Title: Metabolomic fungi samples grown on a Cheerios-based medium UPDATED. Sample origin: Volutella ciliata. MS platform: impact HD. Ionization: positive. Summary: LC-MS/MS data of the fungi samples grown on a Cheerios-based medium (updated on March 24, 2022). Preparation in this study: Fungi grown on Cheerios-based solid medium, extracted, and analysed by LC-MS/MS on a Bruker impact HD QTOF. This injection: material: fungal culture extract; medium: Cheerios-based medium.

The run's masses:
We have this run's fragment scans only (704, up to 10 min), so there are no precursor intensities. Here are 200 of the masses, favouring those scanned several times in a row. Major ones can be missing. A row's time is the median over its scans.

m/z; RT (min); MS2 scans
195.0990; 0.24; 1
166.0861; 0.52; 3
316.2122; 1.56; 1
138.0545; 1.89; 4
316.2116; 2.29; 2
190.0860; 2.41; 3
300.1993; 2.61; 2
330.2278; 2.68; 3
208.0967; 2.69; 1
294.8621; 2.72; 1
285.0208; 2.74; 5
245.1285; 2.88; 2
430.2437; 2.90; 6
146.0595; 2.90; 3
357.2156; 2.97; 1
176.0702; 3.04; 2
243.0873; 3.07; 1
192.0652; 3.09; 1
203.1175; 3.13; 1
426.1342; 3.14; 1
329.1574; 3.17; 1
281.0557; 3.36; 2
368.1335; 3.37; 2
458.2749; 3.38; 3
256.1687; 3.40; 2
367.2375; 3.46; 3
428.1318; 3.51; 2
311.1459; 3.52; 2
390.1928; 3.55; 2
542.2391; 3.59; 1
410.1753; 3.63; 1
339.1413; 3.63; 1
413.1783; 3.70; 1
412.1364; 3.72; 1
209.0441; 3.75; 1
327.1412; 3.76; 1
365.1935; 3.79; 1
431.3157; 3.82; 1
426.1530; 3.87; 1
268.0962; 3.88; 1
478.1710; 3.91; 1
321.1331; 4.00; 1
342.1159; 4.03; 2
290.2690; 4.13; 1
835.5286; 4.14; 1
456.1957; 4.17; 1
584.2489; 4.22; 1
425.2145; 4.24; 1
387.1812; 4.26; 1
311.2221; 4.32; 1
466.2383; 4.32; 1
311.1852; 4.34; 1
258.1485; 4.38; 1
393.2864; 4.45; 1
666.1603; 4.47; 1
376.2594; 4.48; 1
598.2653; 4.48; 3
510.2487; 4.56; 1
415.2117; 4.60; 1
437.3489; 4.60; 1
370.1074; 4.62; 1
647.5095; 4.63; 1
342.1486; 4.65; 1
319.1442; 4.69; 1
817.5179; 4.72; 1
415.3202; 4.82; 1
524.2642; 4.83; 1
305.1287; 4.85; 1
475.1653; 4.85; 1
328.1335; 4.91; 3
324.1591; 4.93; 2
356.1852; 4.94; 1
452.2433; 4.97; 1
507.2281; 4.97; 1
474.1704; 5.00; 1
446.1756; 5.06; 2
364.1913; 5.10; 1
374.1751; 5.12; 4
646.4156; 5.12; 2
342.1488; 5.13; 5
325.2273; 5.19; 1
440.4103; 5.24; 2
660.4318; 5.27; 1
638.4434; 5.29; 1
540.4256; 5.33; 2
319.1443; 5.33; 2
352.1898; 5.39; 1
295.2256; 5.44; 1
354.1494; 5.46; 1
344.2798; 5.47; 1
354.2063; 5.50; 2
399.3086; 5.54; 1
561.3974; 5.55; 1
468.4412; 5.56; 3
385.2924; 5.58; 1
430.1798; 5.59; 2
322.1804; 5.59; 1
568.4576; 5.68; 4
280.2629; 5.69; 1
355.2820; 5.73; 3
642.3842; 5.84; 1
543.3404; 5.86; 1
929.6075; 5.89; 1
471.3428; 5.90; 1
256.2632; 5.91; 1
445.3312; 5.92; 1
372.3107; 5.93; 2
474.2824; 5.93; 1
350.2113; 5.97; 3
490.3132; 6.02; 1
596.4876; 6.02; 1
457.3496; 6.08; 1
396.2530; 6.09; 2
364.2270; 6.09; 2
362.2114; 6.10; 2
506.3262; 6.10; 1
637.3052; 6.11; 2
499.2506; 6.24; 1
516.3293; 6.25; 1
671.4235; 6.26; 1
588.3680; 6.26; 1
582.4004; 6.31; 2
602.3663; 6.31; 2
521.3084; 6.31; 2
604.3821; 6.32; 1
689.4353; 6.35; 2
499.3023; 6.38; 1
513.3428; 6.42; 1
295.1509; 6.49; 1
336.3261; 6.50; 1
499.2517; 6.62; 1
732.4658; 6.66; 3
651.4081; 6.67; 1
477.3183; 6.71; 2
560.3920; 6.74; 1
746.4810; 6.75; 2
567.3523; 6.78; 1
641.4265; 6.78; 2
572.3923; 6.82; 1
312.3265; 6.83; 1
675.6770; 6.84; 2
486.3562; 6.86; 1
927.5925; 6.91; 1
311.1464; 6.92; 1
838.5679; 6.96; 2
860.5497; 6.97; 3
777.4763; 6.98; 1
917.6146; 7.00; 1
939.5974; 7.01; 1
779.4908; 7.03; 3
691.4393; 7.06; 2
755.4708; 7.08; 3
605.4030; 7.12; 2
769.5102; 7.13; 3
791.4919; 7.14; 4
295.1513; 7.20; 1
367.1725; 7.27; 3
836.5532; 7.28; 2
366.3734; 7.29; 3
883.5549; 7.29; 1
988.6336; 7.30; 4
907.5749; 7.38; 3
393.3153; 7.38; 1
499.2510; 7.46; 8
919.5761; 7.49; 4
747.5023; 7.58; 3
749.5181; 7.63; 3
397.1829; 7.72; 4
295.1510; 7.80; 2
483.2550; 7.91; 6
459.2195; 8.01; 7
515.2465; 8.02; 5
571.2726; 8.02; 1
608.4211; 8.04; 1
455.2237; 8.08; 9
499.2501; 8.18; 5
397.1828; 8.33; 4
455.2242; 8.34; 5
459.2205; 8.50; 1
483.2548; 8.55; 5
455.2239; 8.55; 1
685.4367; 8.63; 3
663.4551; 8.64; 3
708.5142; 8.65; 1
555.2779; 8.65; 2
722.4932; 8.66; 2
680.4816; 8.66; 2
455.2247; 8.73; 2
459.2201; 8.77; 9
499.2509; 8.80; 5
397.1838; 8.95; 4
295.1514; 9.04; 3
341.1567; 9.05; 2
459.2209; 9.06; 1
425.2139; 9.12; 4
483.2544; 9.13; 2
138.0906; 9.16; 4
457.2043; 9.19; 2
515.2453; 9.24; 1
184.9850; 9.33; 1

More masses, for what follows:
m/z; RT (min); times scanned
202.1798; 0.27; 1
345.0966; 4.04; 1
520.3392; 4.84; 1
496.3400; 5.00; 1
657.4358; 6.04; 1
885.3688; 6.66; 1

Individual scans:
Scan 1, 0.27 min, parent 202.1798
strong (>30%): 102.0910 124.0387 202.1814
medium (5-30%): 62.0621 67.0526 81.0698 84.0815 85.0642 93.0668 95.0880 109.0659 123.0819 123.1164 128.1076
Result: [M+H]+ of C11H23NO2; best candidate, uncertain: 4-Hydroxy-1-(2-hydroxyethyl)-2,2,6,6-tetramethylpiperidine, CC1(C)CC(O)CC(C)(C)N1CCO.
Structure candidates for C11H23NO2 [M+H]+, most likely first: 4-Hydroxy-1-(2-hydroxyethyl)-2,2,6,6-tetramethylpiperidine, CC1(C)CC(O)CC(C)(C)N1CCO, p=0.61; none of these, p=0.39
Assigned peaks: 202.1814: C11H24NO2+ precursor; 123.1164: C9H15+; 102.0910: C5H12NO+; 85.0642: C5H9O+; 81.0698: C6H9+

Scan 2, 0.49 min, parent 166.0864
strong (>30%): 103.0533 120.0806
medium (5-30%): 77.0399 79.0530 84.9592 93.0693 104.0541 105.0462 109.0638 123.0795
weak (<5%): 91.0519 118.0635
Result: Neutral formula C9H11NO2 ([M+H]+); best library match Phenylalanine, SMILES NC(Cc1ccccc1)C(=O)O. Belongs to Organic acids and derivatives / Carboxylic acids and derivatives.
Assigned peaks: 120.0806: C8H10N+ phenylalanine immonium; 103.0533: C8H7+ loss of CH5NO2; 93.0693: C7H9+ (*Cc1ccccc1); 79.0530: C6H7+ (*c1ccccc1)

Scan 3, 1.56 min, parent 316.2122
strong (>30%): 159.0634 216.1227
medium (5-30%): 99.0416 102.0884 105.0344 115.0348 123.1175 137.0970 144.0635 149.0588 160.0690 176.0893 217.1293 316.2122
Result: [M+H]+ of C16H29NO5; best candidate, uncertain: COC(=O)CCC(=O)OCCN1C(C)(C)CC(O)CC1(C)C. Class: Fatty Acyls. A better scan would help confirm this.
Structure candidates for C16H29NO5 [M+H]+, most likely first: COC(=O)CCC(=O)OCCN1C(C)(C)CC(O)CC1(C)C, p=0.67; C=C(CC(=O)OC)OOCCN1C(C)(C)CC(O)CC1(C)C, p=0.03; none of these, p=0.30
Assigned peaks: 316.2122: C16H30NO5+ precursor; 216.1227: C10H18NO4+; 149.0588: C9H9O2+

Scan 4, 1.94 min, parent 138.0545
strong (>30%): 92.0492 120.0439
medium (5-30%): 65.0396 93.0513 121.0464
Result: C7H7NO2, seen as [M+H]+. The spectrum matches 2-Aminobenzoic acid, Nc1ccccc1C(=O)O (MSI level 2).
Assigned peaks: 120.0439: C7H6NO+ loss of H2O; 92.0492: C6H6N+ loss of CH2O2

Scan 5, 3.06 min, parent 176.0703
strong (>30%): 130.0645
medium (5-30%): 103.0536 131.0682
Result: [M+H]+ of C10H9NO2, probably Indole-3-acetic acid, O=C(O)Cc1c[nH]c2ccccc12. Class: Indoles and derivatives.
Structure candidates for C10H9NO2 [M+H]+, most likely first: Indole-3-acetic acid, O=C(O)Cc1c[nH]c2ccccc12, p=0.71; none of these, p=0.29
Assigned peaks: 130.0645: C9H8N+ indolylmethyl (quinolinium); 103.0536: C8H7+ loss of C2H3NO2

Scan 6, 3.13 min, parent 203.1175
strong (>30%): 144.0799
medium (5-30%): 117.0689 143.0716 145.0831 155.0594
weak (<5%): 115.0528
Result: N-Acetyltryptamine, C12H14N2O, [M+H]+, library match (level 2). SMILES CC(=O)NCCc1c[nH]c2ccccc12.
Assigned peaks: 155.0594: C10H7N2+; 144.0799: C10H10N+ (*CCc1c[nH]c2ccccc12); 143.0716: C10H9N+•; 117.0689: C9H9+ loss of C3H6N2O; 115.0528: C9H7+ loss of C3H8N2O

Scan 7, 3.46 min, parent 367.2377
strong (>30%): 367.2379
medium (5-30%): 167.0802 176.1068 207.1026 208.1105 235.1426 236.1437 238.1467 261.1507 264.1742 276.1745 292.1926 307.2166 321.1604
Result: C23H30N2O2, [M+H]+: Fumigaclavine C or an isomer (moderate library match). CN1CC(C)C(OC(C)=O)C2c3cccc4[nH]c(C(C)(C)C=C)c(c34)CC21. Class: Ergoline and derivatives.
Assigned peaks: 367.2379: C23H31N2O2+ precursor; 307.2166: C21H27N2+ loss of C2H4O2; 292.1926: C20H24N2+•; 276.1745: C20H22N+ loss of C3H9NO2; 264.1742: C19H22N+; 261.1507: C19H19N+•; 238.1467: C16H18N2+•; 208.1105: C15H14N+; 207.1026: C15H13N+•

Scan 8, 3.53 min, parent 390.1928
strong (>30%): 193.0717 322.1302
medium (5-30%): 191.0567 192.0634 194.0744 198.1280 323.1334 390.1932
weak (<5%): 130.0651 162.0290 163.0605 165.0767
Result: C22H23N5O2, seen as [M+H]+. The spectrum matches Roquefortine C, c1nc[nH]c1C=C1N=C(O)C2CC3(C(C)(C)C=C)c4ccccc4NC3N2C1=O (MSI level 2).
Assigned peaks: 390.1932: C22H24N5O2+ precursor; 322.1302: C17H16N5O2+ (*C12CC3C(O)=NC(=Cc4cnc[nH]4)C(=O)N3C1Nc1ccccc12); 193.0717: C8H9N4O2+; 192.0634: C8H8N4O2+•; 165.0767: C7H9N4O+; 163.0605: C7H7N4O+; 162.0290: C7H4N3O2+; 130.0651: C9H8N+

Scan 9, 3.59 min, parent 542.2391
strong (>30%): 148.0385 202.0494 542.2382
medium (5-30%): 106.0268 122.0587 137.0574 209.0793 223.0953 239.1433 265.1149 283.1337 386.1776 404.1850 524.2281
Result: Tentative: 7-deacetylpyripyropene A (C29H35NO9, [M+H]+), CC(=O)OCC1(C)C(OC(C)=O)CCC2(C)C1CC(O)C1(C)Oc3cc(-c4cccnc4)oc(=O)c3C(O)C21, or a close isomer. Belongs to Lipids and lipid-like molecules / Steroids and steroid derivatives.
Assigned peaks: 542.2382: C29H36NO9+ precursor; 524.2281: C29H34NO8+ loss of H2O; 404.1850: C25H26NO4+; 386.1776: C18H28NO8+; 283.1337: C21H17N+•; 239.1433: C17H19O+; 202.0494: C11H8NO3+; 148.0385: C8H6NO2+; 122.0587: C7H8NO+

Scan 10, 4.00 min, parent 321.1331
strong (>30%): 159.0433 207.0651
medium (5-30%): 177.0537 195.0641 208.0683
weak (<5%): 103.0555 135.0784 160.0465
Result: Level 2: mycophenolic acid | C17H20O6 | [M+H]+ | COc1c(C)c2c(c(O)c1CC=C(C)CCC(=O)O)C(=O)OC2.
Assigned peaks: 207.0651: C11H11O4+ (*Cc1c(O)c2c(c(C)c1OC)COC2=O); 195.0641: C10H11O4+ (*c1c(O)c2c(c(C)c1OC)COC2=O); 177.0537: C10H9O3+; 159.0433: C10H7O2+

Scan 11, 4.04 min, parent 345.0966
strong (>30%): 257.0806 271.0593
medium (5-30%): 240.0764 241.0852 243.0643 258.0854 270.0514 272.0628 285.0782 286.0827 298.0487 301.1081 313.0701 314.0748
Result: Trypacidin, C18H16O7, [M+H]+, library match (level 2). SMILES COC(=O)C1=CC(=O)C=C(OC)C12Oc1cc(C)cc(OC)c1C2=O.
Assigned peaks: 313.0701: C17H13O6+ loss of CH4O; 286.0827: C16H14O5+•; 271.0593: C15H11O5+ loss of C3H6O2; 257.0806: C15H13O4+ loss of C3H4O3; 243.0643: C14H11O4+; 241.0852: C15H13O3+

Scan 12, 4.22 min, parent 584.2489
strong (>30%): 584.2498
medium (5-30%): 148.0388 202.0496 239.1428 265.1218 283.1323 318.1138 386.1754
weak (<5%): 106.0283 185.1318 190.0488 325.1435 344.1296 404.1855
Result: Pyripyropene A, C31H37NO10, [M+H]+, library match (level 2). SMILES CC(=O)OCC1(C)C(OC(C)=O)CCC2(C)C1CC(OC(C)=O)C1(C)Oc3cc(-c4cccnc4)oc(=O)c3C(O)C21.
Assigned peaks: 584.2498: C31H38NO10+ precursor; 404.1855: C25H26NO4+; 386.1754: C25H24NO3+; 325.1435: C20H21O4+; 283.1323: C18H19O3+; 265.1218: C18H17O2+; 239.1428: C17H19O+; 202.0496: C11H8NO3+; 190.0488: C10H8NO3+; 185.1318: C14H17+; 148.0388: C8H6NO2+; 106.0283: C6H4NO+

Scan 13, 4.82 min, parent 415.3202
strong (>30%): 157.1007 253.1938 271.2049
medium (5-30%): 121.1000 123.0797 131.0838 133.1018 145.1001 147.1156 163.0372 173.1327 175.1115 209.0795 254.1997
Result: Level 3: C27H42O3 | [M+H]+ | diosgenin or isomer | CC1CCC2(OC1)OC1CC3C4CC=C5CC(O)CCC5(C)C4CCC3(C)C1C2C.
Assigned peaks: 271.2049: C19H27O+; 253.1938: C19H25+; 175.1115: C12H15O+; 173.1327: C13H17+; 157.1007: C12H13+; 147.1156: C11H15+; 145.1001: C11H13+; 121.1000: C9H13+

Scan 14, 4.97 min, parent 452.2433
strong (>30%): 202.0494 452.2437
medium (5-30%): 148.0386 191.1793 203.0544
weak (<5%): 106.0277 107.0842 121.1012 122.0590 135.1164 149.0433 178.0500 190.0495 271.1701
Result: [M+H]+ of C27H33NO5; best candidate, uncertain: GERI-BP001, CC(=O)OC1CCC2(C)C3Cc4c(cc(-c5cccnc5)oc4=O)OC3(C)CCC2C1(C)C. Class: Naphthopyrans.
Structure candidates for C27H33NO5 [M+H]+, most likely first: GERI-BP001, CC(=O)OC1CCC2(C)C3Cc4c(cc(-c5cccnc5)oc4=O)OC3(C)CCC2C1(C)C, p=0.63; COC(=O)C1CCC2(C)C3Cc4c(cc(-c5cccnc5)oc4=O)OC3(C)CCC2C1(C)C, p=0.04; none of these, p=0.33
Assigned peaks: 452.2437: C27H34NO5+ precursor; 202.0494: C11H8NO3+; 191.1793: C14H23+; 148.0386: C8H6NO2+; 135.1164: C10H15+; 106.0277: C6H4NO+

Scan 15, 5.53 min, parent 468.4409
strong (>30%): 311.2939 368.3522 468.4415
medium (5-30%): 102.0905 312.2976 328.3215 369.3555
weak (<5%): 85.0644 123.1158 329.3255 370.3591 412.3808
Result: Tentatively CCCCCCCCCCCCCCCCCC(=O)OCCN1C(C)(C)CC(O)CC1(C)C or a related isomer (C29H57NO3, [M+H]+).
Assigned peaks: 468.4415: C29H58NO3+ precursor; 368.3522: C23H46NO2+; 311.2939: C20H39O2+; 102.0905: C5H12NO+

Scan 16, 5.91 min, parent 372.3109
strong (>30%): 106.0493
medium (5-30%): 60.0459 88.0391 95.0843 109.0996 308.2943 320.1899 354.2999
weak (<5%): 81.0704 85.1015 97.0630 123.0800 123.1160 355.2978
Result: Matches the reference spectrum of Ser-C18:0. Formula C21H41NO4, ion [M+H]+, structure CCCCCCCCCCCCCCCCCC(=O)NC(CO)C(=O)O. The spectrum does not place double bonds or branches.
Assigned peaks: 354.2999: C21H40NO3+ loss of H2O; 308.2943: C20H38NO+ loss of CH2O2 + H2O; 123.1160: C9H15+; 106.0493: C3H8NO3+; 95.0843: C7H11+; 88.0391: C3H6NO2+; 85.1015: C6H13+; 81.0704: C6H9+

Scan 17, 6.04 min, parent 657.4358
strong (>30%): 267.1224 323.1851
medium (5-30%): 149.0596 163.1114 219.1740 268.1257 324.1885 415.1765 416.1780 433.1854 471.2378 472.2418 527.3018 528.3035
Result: [M+H]+ of C39H60O8; best candidate, uncertain: CC(C)(C)c1cc(CCC(=O)OCC(CO)(CO)COC(=O)CCc2cc(C(C)(C)C)c(O)c(C(C)(C)C)c2)cc(C(C)(C)C)c1O. Class: Benzene and substituted derivatives.
Structure candidates for C39H60O8 [M+H]+, most likely first: CC(C)(C)c1cc(CCC(=O)OCC(CO)(CO)COC(=O)CCc2cc(C(C)(C)C)c(O)c(C(C)(C)C)c2)cc(C(C)(C)C)c1O, p=0.65; CC(C)(C)c1cc(CCC(=O)OCC(C)(COC(=O)CCc2cc(C(C)(C)C)c(O)c(C(C)(C)C)c2)C(O)O)cc(C(C)(C)C)c1O, p=0.07; none of these, p=0.28
Assigned peaks: 471.2378: C27H35O7+; 433.1854: C23H29O8+; 323.1851: C18H27O5+; 267.1224: C14H19O5+; 219.1740: C15H23O+; 163.1114: C11H15O+; 149.0596: C9H9O2+

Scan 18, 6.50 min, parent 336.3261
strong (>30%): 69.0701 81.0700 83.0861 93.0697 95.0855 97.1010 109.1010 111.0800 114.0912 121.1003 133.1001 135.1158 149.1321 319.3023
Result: A weak lead: FA 22:2 amide, C22H41NO, [M+H]+.
Assigned peaks: 149.1321: C11H17+; 135.1158: C10H15+; 133.1001: C10H13+; 121.1003: C9H13+; 114.0912: C6H12NO+; 111.0800: C7H11O+; 109.1010: C8H13+; 97.1010: C7H13+; 95.0855: C7H11+; 93.0697: C7H9+; 83.0861: C6H11+; 81.0700: C6H9+; 69.0701: C5H9+

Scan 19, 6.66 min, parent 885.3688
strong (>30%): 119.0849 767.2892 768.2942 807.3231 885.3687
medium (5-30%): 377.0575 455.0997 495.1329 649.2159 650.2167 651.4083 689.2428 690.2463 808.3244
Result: [M+H]+ of C53H58O8P2; best candidate, uncertain: CC(C)(c1ccccc1)c1ccc(OP2(=O)OCC3(CO2)COP(=O)(Oc2ccc(C(C)(C)c4ccccc4)cc2C(C)(C)c2ccccc2)OC3)c(C(C)(C)c2ccccc2)c1.
Structure candidates for C53H58O8P2 [M+H]+, most likely first: CC(C)(c1ccccc1)c1ccc(OP2(=O)OCC3(CO2)COP(=O)(Oc2ccc(C(C)(C)c4ccccc4)cc2C(C)(C)c2ccccc2)OC3)c(C(C)(C)c2ccccc2)c1, p=0.54; none of these, p=0.46
Assigned peaks: 885.3687: C53H59O8P2+ precursor; 808.3244: C47H54O8P2+•; 455.0997: C20H25O8P2+; 119.0849: C9H11+

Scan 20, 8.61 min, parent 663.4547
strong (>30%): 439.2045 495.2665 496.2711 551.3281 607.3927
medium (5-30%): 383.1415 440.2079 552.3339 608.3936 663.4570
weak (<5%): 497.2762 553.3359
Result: Putatively Tris(2,4-di-tert-butylphenyl)phosphate (C42H63O4P, [M+H]+): c1(C(C)(C)C)ccc(OP(=O)(Oc2ccc(C(C)(C)C)cc2C(C)(C)C)Oc2ccc(C(C)(C)C)cc2C(C)(C)C)c(C(C)(C)C)c1.
Assigned peaks: 663.4570: C42H64O4P+ precursor; 551.3281: C34H48O4P+; 495.2665: C30H40O4P+

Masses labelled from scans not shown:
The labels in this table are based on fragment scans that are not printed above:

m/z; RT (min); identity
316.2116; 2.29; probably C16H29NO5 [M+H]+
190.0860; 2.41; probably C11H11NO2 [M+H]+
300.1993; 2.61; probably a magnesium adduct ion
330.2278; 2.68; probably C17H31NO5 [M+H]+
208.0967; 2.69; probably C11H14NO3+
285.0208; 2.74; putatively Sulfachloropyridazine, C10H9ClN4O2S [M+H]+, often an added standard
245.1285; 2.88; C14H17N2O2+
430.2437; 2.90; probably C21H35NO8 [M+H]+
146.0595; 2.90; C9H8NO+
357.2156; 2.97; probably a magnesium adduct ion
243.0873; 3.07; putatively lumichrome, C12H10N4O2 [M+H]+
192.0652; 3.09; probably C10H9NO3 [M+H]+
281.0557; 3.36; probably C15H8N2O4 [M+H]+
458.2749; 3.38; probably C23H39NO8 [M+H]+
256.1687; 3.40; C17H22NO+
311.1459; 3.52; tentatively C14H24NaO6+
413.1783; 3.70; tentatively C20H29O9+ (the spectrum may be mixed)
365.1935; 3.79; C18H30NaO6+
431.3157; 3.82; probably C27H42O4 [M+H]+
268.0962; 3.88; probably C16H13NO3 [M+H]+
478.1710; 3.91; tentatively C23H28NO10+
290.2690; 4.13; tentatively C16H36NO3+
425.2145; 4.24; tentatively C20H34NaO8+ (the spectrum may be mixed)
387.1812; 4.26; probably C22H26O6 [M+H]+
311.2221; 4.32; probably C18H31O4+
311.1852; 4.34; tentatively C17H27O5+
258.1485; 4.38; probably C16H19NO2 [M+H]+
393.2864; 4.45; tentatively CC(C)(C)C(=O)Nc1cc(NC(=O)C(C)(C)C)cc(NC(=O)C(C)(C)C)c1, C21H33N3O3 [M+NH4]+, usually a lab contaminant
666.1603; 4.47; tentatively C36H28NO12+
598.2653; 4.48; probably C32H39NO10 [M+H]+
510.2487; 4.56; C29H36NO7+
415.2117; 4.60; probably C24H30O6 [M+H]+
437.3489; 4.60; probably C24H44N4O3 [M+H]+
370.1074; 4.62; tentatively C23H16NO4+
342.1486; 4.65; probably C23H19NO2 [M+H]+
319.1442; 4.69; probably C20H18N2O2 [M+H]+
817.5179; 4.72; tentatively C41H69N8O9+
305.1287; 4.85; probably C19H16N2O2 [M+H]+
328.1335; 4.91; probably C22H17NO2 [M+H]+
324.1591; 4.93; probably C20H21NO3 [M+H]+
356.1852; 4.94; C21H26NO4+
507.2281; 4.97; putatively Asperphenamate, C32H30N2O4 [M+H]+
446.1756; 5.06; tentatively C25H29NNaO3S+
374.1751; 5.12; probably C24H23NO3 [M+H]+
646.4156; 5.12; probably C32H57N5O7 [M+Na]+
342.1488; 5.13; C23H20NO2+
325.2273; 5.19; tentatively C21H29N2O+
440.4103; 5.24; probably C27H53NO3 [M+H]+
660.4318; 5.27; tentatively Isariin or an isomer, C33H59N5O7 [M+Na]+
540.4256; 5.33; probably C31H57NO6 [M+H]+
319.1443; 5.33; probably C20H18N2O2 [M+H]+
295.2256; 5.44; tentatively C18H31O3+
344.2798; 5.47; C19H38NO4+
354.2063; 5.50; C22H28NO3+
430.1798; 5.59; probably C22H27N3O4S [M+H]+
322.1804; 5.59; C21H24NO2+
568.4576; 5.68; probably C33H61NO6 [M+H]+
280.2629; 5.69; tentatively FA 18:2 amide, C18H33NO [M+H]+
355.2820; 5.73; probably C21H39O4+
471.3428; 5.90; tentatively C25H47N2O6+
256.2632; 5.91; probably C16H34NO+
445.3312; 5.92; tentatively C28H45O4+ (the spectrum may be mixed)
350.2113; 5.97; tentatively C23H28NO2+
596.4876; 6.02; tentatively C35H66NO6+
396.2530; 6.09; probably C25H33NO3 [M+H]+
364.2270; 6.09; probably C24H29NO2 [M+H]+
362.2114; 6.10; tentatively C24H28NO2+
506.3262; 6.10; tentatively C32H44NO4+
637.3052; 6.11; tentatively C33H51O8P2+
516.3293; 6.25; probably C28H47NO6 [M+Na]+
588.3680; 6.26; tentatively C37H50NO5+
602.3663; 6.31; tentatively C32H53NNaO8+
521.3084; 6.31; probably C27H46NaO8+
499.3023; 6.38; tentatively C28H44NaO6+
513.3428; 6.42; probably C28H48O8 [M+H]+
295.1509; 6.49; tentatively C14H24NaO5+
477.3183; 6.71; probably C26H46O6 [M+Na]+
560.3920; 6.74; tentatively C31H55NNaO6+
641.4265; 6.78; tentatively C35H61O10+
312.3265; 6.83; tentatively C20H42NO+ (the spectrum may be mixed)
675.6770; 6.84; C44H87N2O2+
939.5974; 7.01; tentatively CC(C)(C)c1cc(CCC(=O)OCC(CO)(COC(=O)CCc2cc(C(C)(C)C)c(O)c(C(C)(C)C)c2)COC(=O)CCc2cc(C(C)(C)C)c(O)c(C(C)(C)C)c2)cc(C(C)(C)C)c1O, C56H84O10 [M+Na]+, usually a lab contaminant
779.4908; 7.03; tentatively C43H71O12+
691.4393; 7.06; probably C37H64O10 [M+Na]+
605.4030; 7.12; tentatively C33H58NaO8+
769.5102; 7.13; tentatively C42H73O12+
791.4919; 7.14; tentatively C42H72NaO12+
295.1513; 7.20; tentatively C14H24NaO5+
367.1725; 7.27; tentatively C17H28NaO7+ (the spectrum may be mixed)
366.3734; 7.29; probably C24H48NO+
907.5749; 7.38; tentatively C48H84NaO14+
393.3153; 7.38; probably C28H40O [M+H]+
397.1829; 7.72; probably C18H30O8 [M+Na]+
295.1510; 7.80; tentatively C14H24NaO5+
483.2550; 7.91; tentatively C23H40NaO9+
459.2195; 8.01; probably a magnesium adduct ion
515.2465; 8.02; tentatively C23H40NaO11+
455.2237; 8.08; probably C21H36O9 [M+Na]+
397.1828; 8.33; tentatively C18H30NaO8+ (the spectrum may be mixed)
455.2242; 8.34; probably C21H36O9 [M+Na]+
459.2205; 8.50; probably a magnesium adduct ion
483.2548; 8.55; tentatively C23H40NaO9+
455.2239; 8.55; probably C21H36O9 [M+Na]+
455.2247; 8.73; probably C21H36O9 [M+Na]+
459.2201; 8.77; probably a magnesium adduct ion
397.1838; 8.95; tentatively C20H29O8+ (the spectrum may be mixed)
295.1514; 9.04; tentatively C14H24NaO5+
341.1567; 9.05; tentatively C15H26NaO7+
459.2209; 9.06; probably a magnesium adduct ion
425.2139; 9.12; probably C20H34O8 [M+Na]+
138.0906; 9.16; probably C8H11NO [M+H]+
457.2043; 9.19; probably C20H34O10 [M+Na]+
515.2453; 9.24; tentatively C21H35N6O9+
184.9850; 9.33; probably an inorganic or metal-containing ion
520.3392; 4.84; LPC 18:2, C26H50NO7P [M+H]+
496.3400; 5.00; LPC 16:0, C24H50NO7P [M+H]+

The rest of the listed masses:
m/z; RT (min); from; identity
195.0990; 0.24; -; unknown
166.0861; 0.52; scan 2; putatively Phenylalanine, C9H11NO2 [M+H]+
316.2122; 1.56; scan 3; tentatively COC(=O)CCC(=O)OCCN1C(C)(C)CC(O)CC1(C)C, C16H29NO5 [M+H]+, usually a lab contaminant
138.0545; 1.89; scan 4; putatively 2-Aminobenzoic acid, C7H7NO2 [M+H]+
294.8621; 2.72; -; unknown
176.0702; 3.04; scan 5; likely Indole-3-acetic acid, C10H9NO2 [M+H]+
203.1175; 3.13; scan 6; putatively N-Acetyltryptamine, C12H14N2O [M+H]+
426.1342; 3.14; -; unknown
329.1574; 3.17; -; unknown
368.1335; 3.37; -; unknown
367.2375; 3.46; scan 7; tentatively Fumigaclavine C or an isomer, C23H30N2O2 [M+H]+
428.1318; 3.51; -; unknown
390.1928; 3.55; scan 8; putatively Roquefortine C, C22H23N5O2 [M+H]+
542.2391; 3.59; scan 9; tentatively 7-deacetylpyripyropene A or an isomer, C29H35NO9 [M+H]+
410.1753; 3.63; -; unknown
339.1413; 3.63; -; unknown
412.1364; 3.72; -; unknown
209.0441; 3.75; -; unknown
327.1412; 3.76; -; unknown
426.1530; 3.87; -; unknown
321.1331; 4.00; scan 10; putatively mycophenolic acid, C17H20O6 [M+H]+
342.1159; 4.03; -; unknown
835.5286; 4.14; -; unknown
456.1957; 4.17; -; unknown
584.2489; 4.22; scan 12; putatively Pyripyropene A, C31H37NO10 [M+H]+
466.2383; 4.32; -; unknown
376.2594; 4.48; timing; probably [M+H]+ of the molecule that gives 393.2864 (C21H33N3O3), usually a lab contaminant
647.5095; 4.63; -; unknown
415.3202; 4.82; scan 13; tentatively diosgenin or an isomer, C27H42O3 [M+H]+
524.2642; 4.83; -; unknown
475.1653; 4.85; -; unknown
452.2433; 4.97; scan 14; tentatively GERI-BP001, C27H33NO5 [M+H]+
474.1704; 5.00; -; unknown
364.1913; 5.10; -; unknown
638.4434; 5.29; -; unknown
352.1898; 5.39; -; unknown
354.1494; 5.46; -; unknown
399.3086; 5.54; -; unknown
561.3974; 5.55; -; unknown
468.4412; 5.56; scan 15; tentatively CCCCCCCCCCCCCCCCCC(=O)OCCN1C(C)(C)CC(O)CC1(C)C or an isomer, C29H57NO3 [M+H]+, usually a lab contaminant
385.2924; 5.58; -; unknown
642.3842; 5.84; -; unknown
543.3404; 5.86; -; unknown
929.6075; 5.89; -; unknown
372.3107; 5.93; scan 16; putatively Ser-C18:0 or an isomer, C21H41NO4 [M+H]+
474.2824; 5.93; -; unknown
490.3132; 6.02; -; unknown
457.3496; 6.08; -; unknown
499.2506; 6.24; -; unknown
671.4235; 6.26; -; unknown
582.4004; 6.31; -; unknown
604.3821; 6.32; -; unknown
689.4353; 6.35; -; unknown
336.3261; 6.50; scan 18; tentatively FA 22:2 amide, C22H41NO [M+H]+, usually a lab contaminant
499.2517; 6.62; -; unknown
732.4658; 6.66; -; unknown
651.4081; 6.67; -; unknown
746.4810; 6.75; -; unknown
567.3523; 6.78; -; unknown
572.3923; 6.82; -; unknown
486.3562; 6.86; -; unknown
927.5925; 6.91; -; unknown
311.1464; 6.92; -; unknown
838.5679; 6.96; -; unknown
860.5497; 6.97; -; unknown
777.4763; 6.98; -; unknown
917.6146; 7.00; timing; probably [M+H]+ of the molecule that gives 939.5974 (C56H84O10), usually a lab contaminant
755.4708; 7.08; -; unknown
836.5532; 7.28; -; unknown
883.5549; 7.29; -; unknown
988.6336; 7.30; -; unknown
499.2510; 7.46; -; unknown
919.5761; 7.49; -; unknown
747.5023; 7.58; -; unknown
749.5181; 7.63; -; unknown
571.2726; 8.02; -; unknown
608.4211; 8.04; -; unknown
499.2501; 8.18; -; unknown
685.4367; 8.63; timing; probably [M+Na]+ of the molecule that gives 663.4551 (putatively Tris(2,4-di-tert-butylphenyl)phosphate), usually a lab contaminant
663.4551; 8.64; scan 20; putatively Tris(2,4-di-tert-butylphenyl)phosphate, C42H63O4P [M+H]+, usually a lab contaminant
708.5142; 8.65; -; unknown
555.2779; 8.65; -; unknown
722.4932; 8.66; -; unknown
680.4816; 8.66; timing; probably [M+NH4]+ of the molecule that gives 663.4551 (putatively Tris(2,4-di-tert-butylphenyl)phosphate), usually a lab contaminant
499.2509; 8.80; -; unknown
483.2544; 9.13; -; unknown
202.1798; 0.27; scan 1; tentatively 4-Hydroxy-1-(2-hydroxyethyl)-2,2,6,6-tetramethylpiperidine, C11H23NO2 [M+H]+, usually a lab contaminant
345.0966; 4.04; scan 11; putatively Trypacidin, C18H16O7 [M+H]+
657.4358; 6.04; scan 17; tentatively CC(C)(C)c1cc(CCC(=O)OCC(CO)(CO)COC(=O)CCc2cc(C(C)(C)C)c(O)c(C(C)(C)C)c2)cc(C(C)(C)C)c1O, C39H60O8 [M+H]+, usually a lab contaminant
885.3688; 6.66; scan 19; tentatively CC(C)(c1ccccc1)c1ccc(OP2(=O)OCC3(CO2)COP(=O)(Oc2ccc(C(C)(C)c4ccccc4)cc2C(C)(C)c2ccccc2)OC3)c(C(C)(C)c2ccccc2)c1, C53H58O8P2 [M+H]+, usually a lab contaminant

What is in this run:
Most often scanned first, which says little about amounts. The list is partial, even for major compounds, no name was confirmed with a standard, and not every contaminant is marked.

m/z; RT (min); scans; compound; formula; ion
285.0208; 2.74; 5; putatively Sulfachloropyridazine, often an added standard; C10H9ClN4O2S; [M+H]+
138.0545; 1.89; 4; putatively 2-Aminobenzoic acid; C7H7NO2; [M+H]+
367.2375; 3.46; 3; tentatively Fumigaclavine C or an isomer; C23H30N2O2; [M+H]+
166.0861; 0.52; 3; putatively Phenylalanine; C9H11NO2; [M+H]+
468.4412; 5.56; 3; tentatively CCCCCCCCCCCCCCCCCC(=O)OCCN1C(C)(C)CC(O)CC1(C)C or an isomer, usually a lab contaminant; C29H57NO3; [M+H]+
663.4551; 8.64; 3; putatively Tris(2,4-di-tert-butylphenyl)phosphate, usually a lab contaminant; C42H63O4P; [M+H]+
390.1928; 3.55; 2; putatively Roquefortine C; C22H23N5O2; [M+H]+
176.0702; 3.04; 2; likely Indole-3-acetic acid; C10H9NO2; [M+H]+
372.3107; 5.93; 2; putatively Ser-C18:0 or an isomer; C21H41NO4; [M+H]+
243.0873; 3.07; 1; putatively lumichrome; C12H10N4O2; [M+H]+
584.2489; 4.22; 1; putatively Pyripyropene A; C31H37NO10; [M+H]+
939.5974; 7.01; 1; tentatively CC(C)(C)c1cc(CCC(=O)OCC(CO)(COC(=O)CCc2cc(C(C)(C)C)c(O)c(C(C)(C)C)c2)COC(=O)CCc2cc(C(C)(C)C)c(O)c(C(C)(C)C)c2)cc(C(C)(C)C)c1O, usually a lab contaminant; C56H84O10; [M+Na]+
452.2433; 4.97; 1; tentatively GERI-BP001; C27H33NO5; [M+H]+
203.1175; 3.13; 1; putatively N-Acetyltryptamine; C12H14N2O; [M+H]+
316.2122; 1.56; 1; tentatively COC(=O)CCC(=O)OCCN1C(C)(C)CC(O)CC1(C)C, usually a lab contaminant; C16H29NO5; [M+H]+
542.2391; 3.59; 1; tentatively 7-deacetylpyripyropene A or an isomer; C29H35NO9; [M+H]+
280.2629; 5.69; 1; tentatively FA 18:2 amide; C18H33NO; [M+H]+
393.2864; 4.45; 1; tentatively CC(C)(C)C(=O)Nc1cc(NC(=O)C(C)(C)C)cc(NC(=O)C(C)(C)C)c1, usually a lab contaminant; C21H33N3O3; [M+NH4]+
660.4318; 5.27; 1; tentatively Isariin or an isomer; C33H59N5O7; [M+Na]+
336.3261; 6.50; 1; tentatively FA 22:2 amide, usually a lab contaminant; C22H41NO; [M+H]+
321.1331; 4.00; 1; putatively mycophenolic acid; C17H20O6; [M+H]+
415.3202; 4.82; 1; tentatively diosgenin or an isomer; C27H42O3; [M+H]+
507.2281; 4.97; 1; putatively Asperphenamate; C32H30N2O4; [M+H]+
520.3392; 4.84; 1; LPC 18:2; C26H50NO7P; [M+H]+
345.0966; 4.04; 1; putatively Trypacidin; C18H16O7; [M+H]+
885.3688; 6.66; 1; tentatively CC(C)(c1ccccc1)c1ccc(OP2(=O)OCC3(CO2)COP(=O)(Oc2ccc(C(C)(C)c4ccccc4)cc2C(C)(C)c2ccccc2)OC3)c(C(C)(C)c2ccccc2)c1, usually a lab contaminant; C53H58O8P2; [M+H]+
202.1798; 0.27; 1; tentatively 4-Hydroxy-1-(2-hydroxyethyl)-2,2,6,6-tetramethylpiperidine, usually a lab contaminant; C11H23NO2; [M+H]+
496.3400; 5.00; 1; LPC 16:0; C24H50NO7P; [M+H]+
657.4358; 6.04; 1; tentatively CC(C)(C)c1cc(CCC(=O)OCC(CO)(CO)COC(=O)CCc2cc(C(C)(C)C)c(O)c(C(C)(C)C)c2)cc(C(C)(C)C)c1O, usually a lab contaminant; C39H60O8; [M+H]+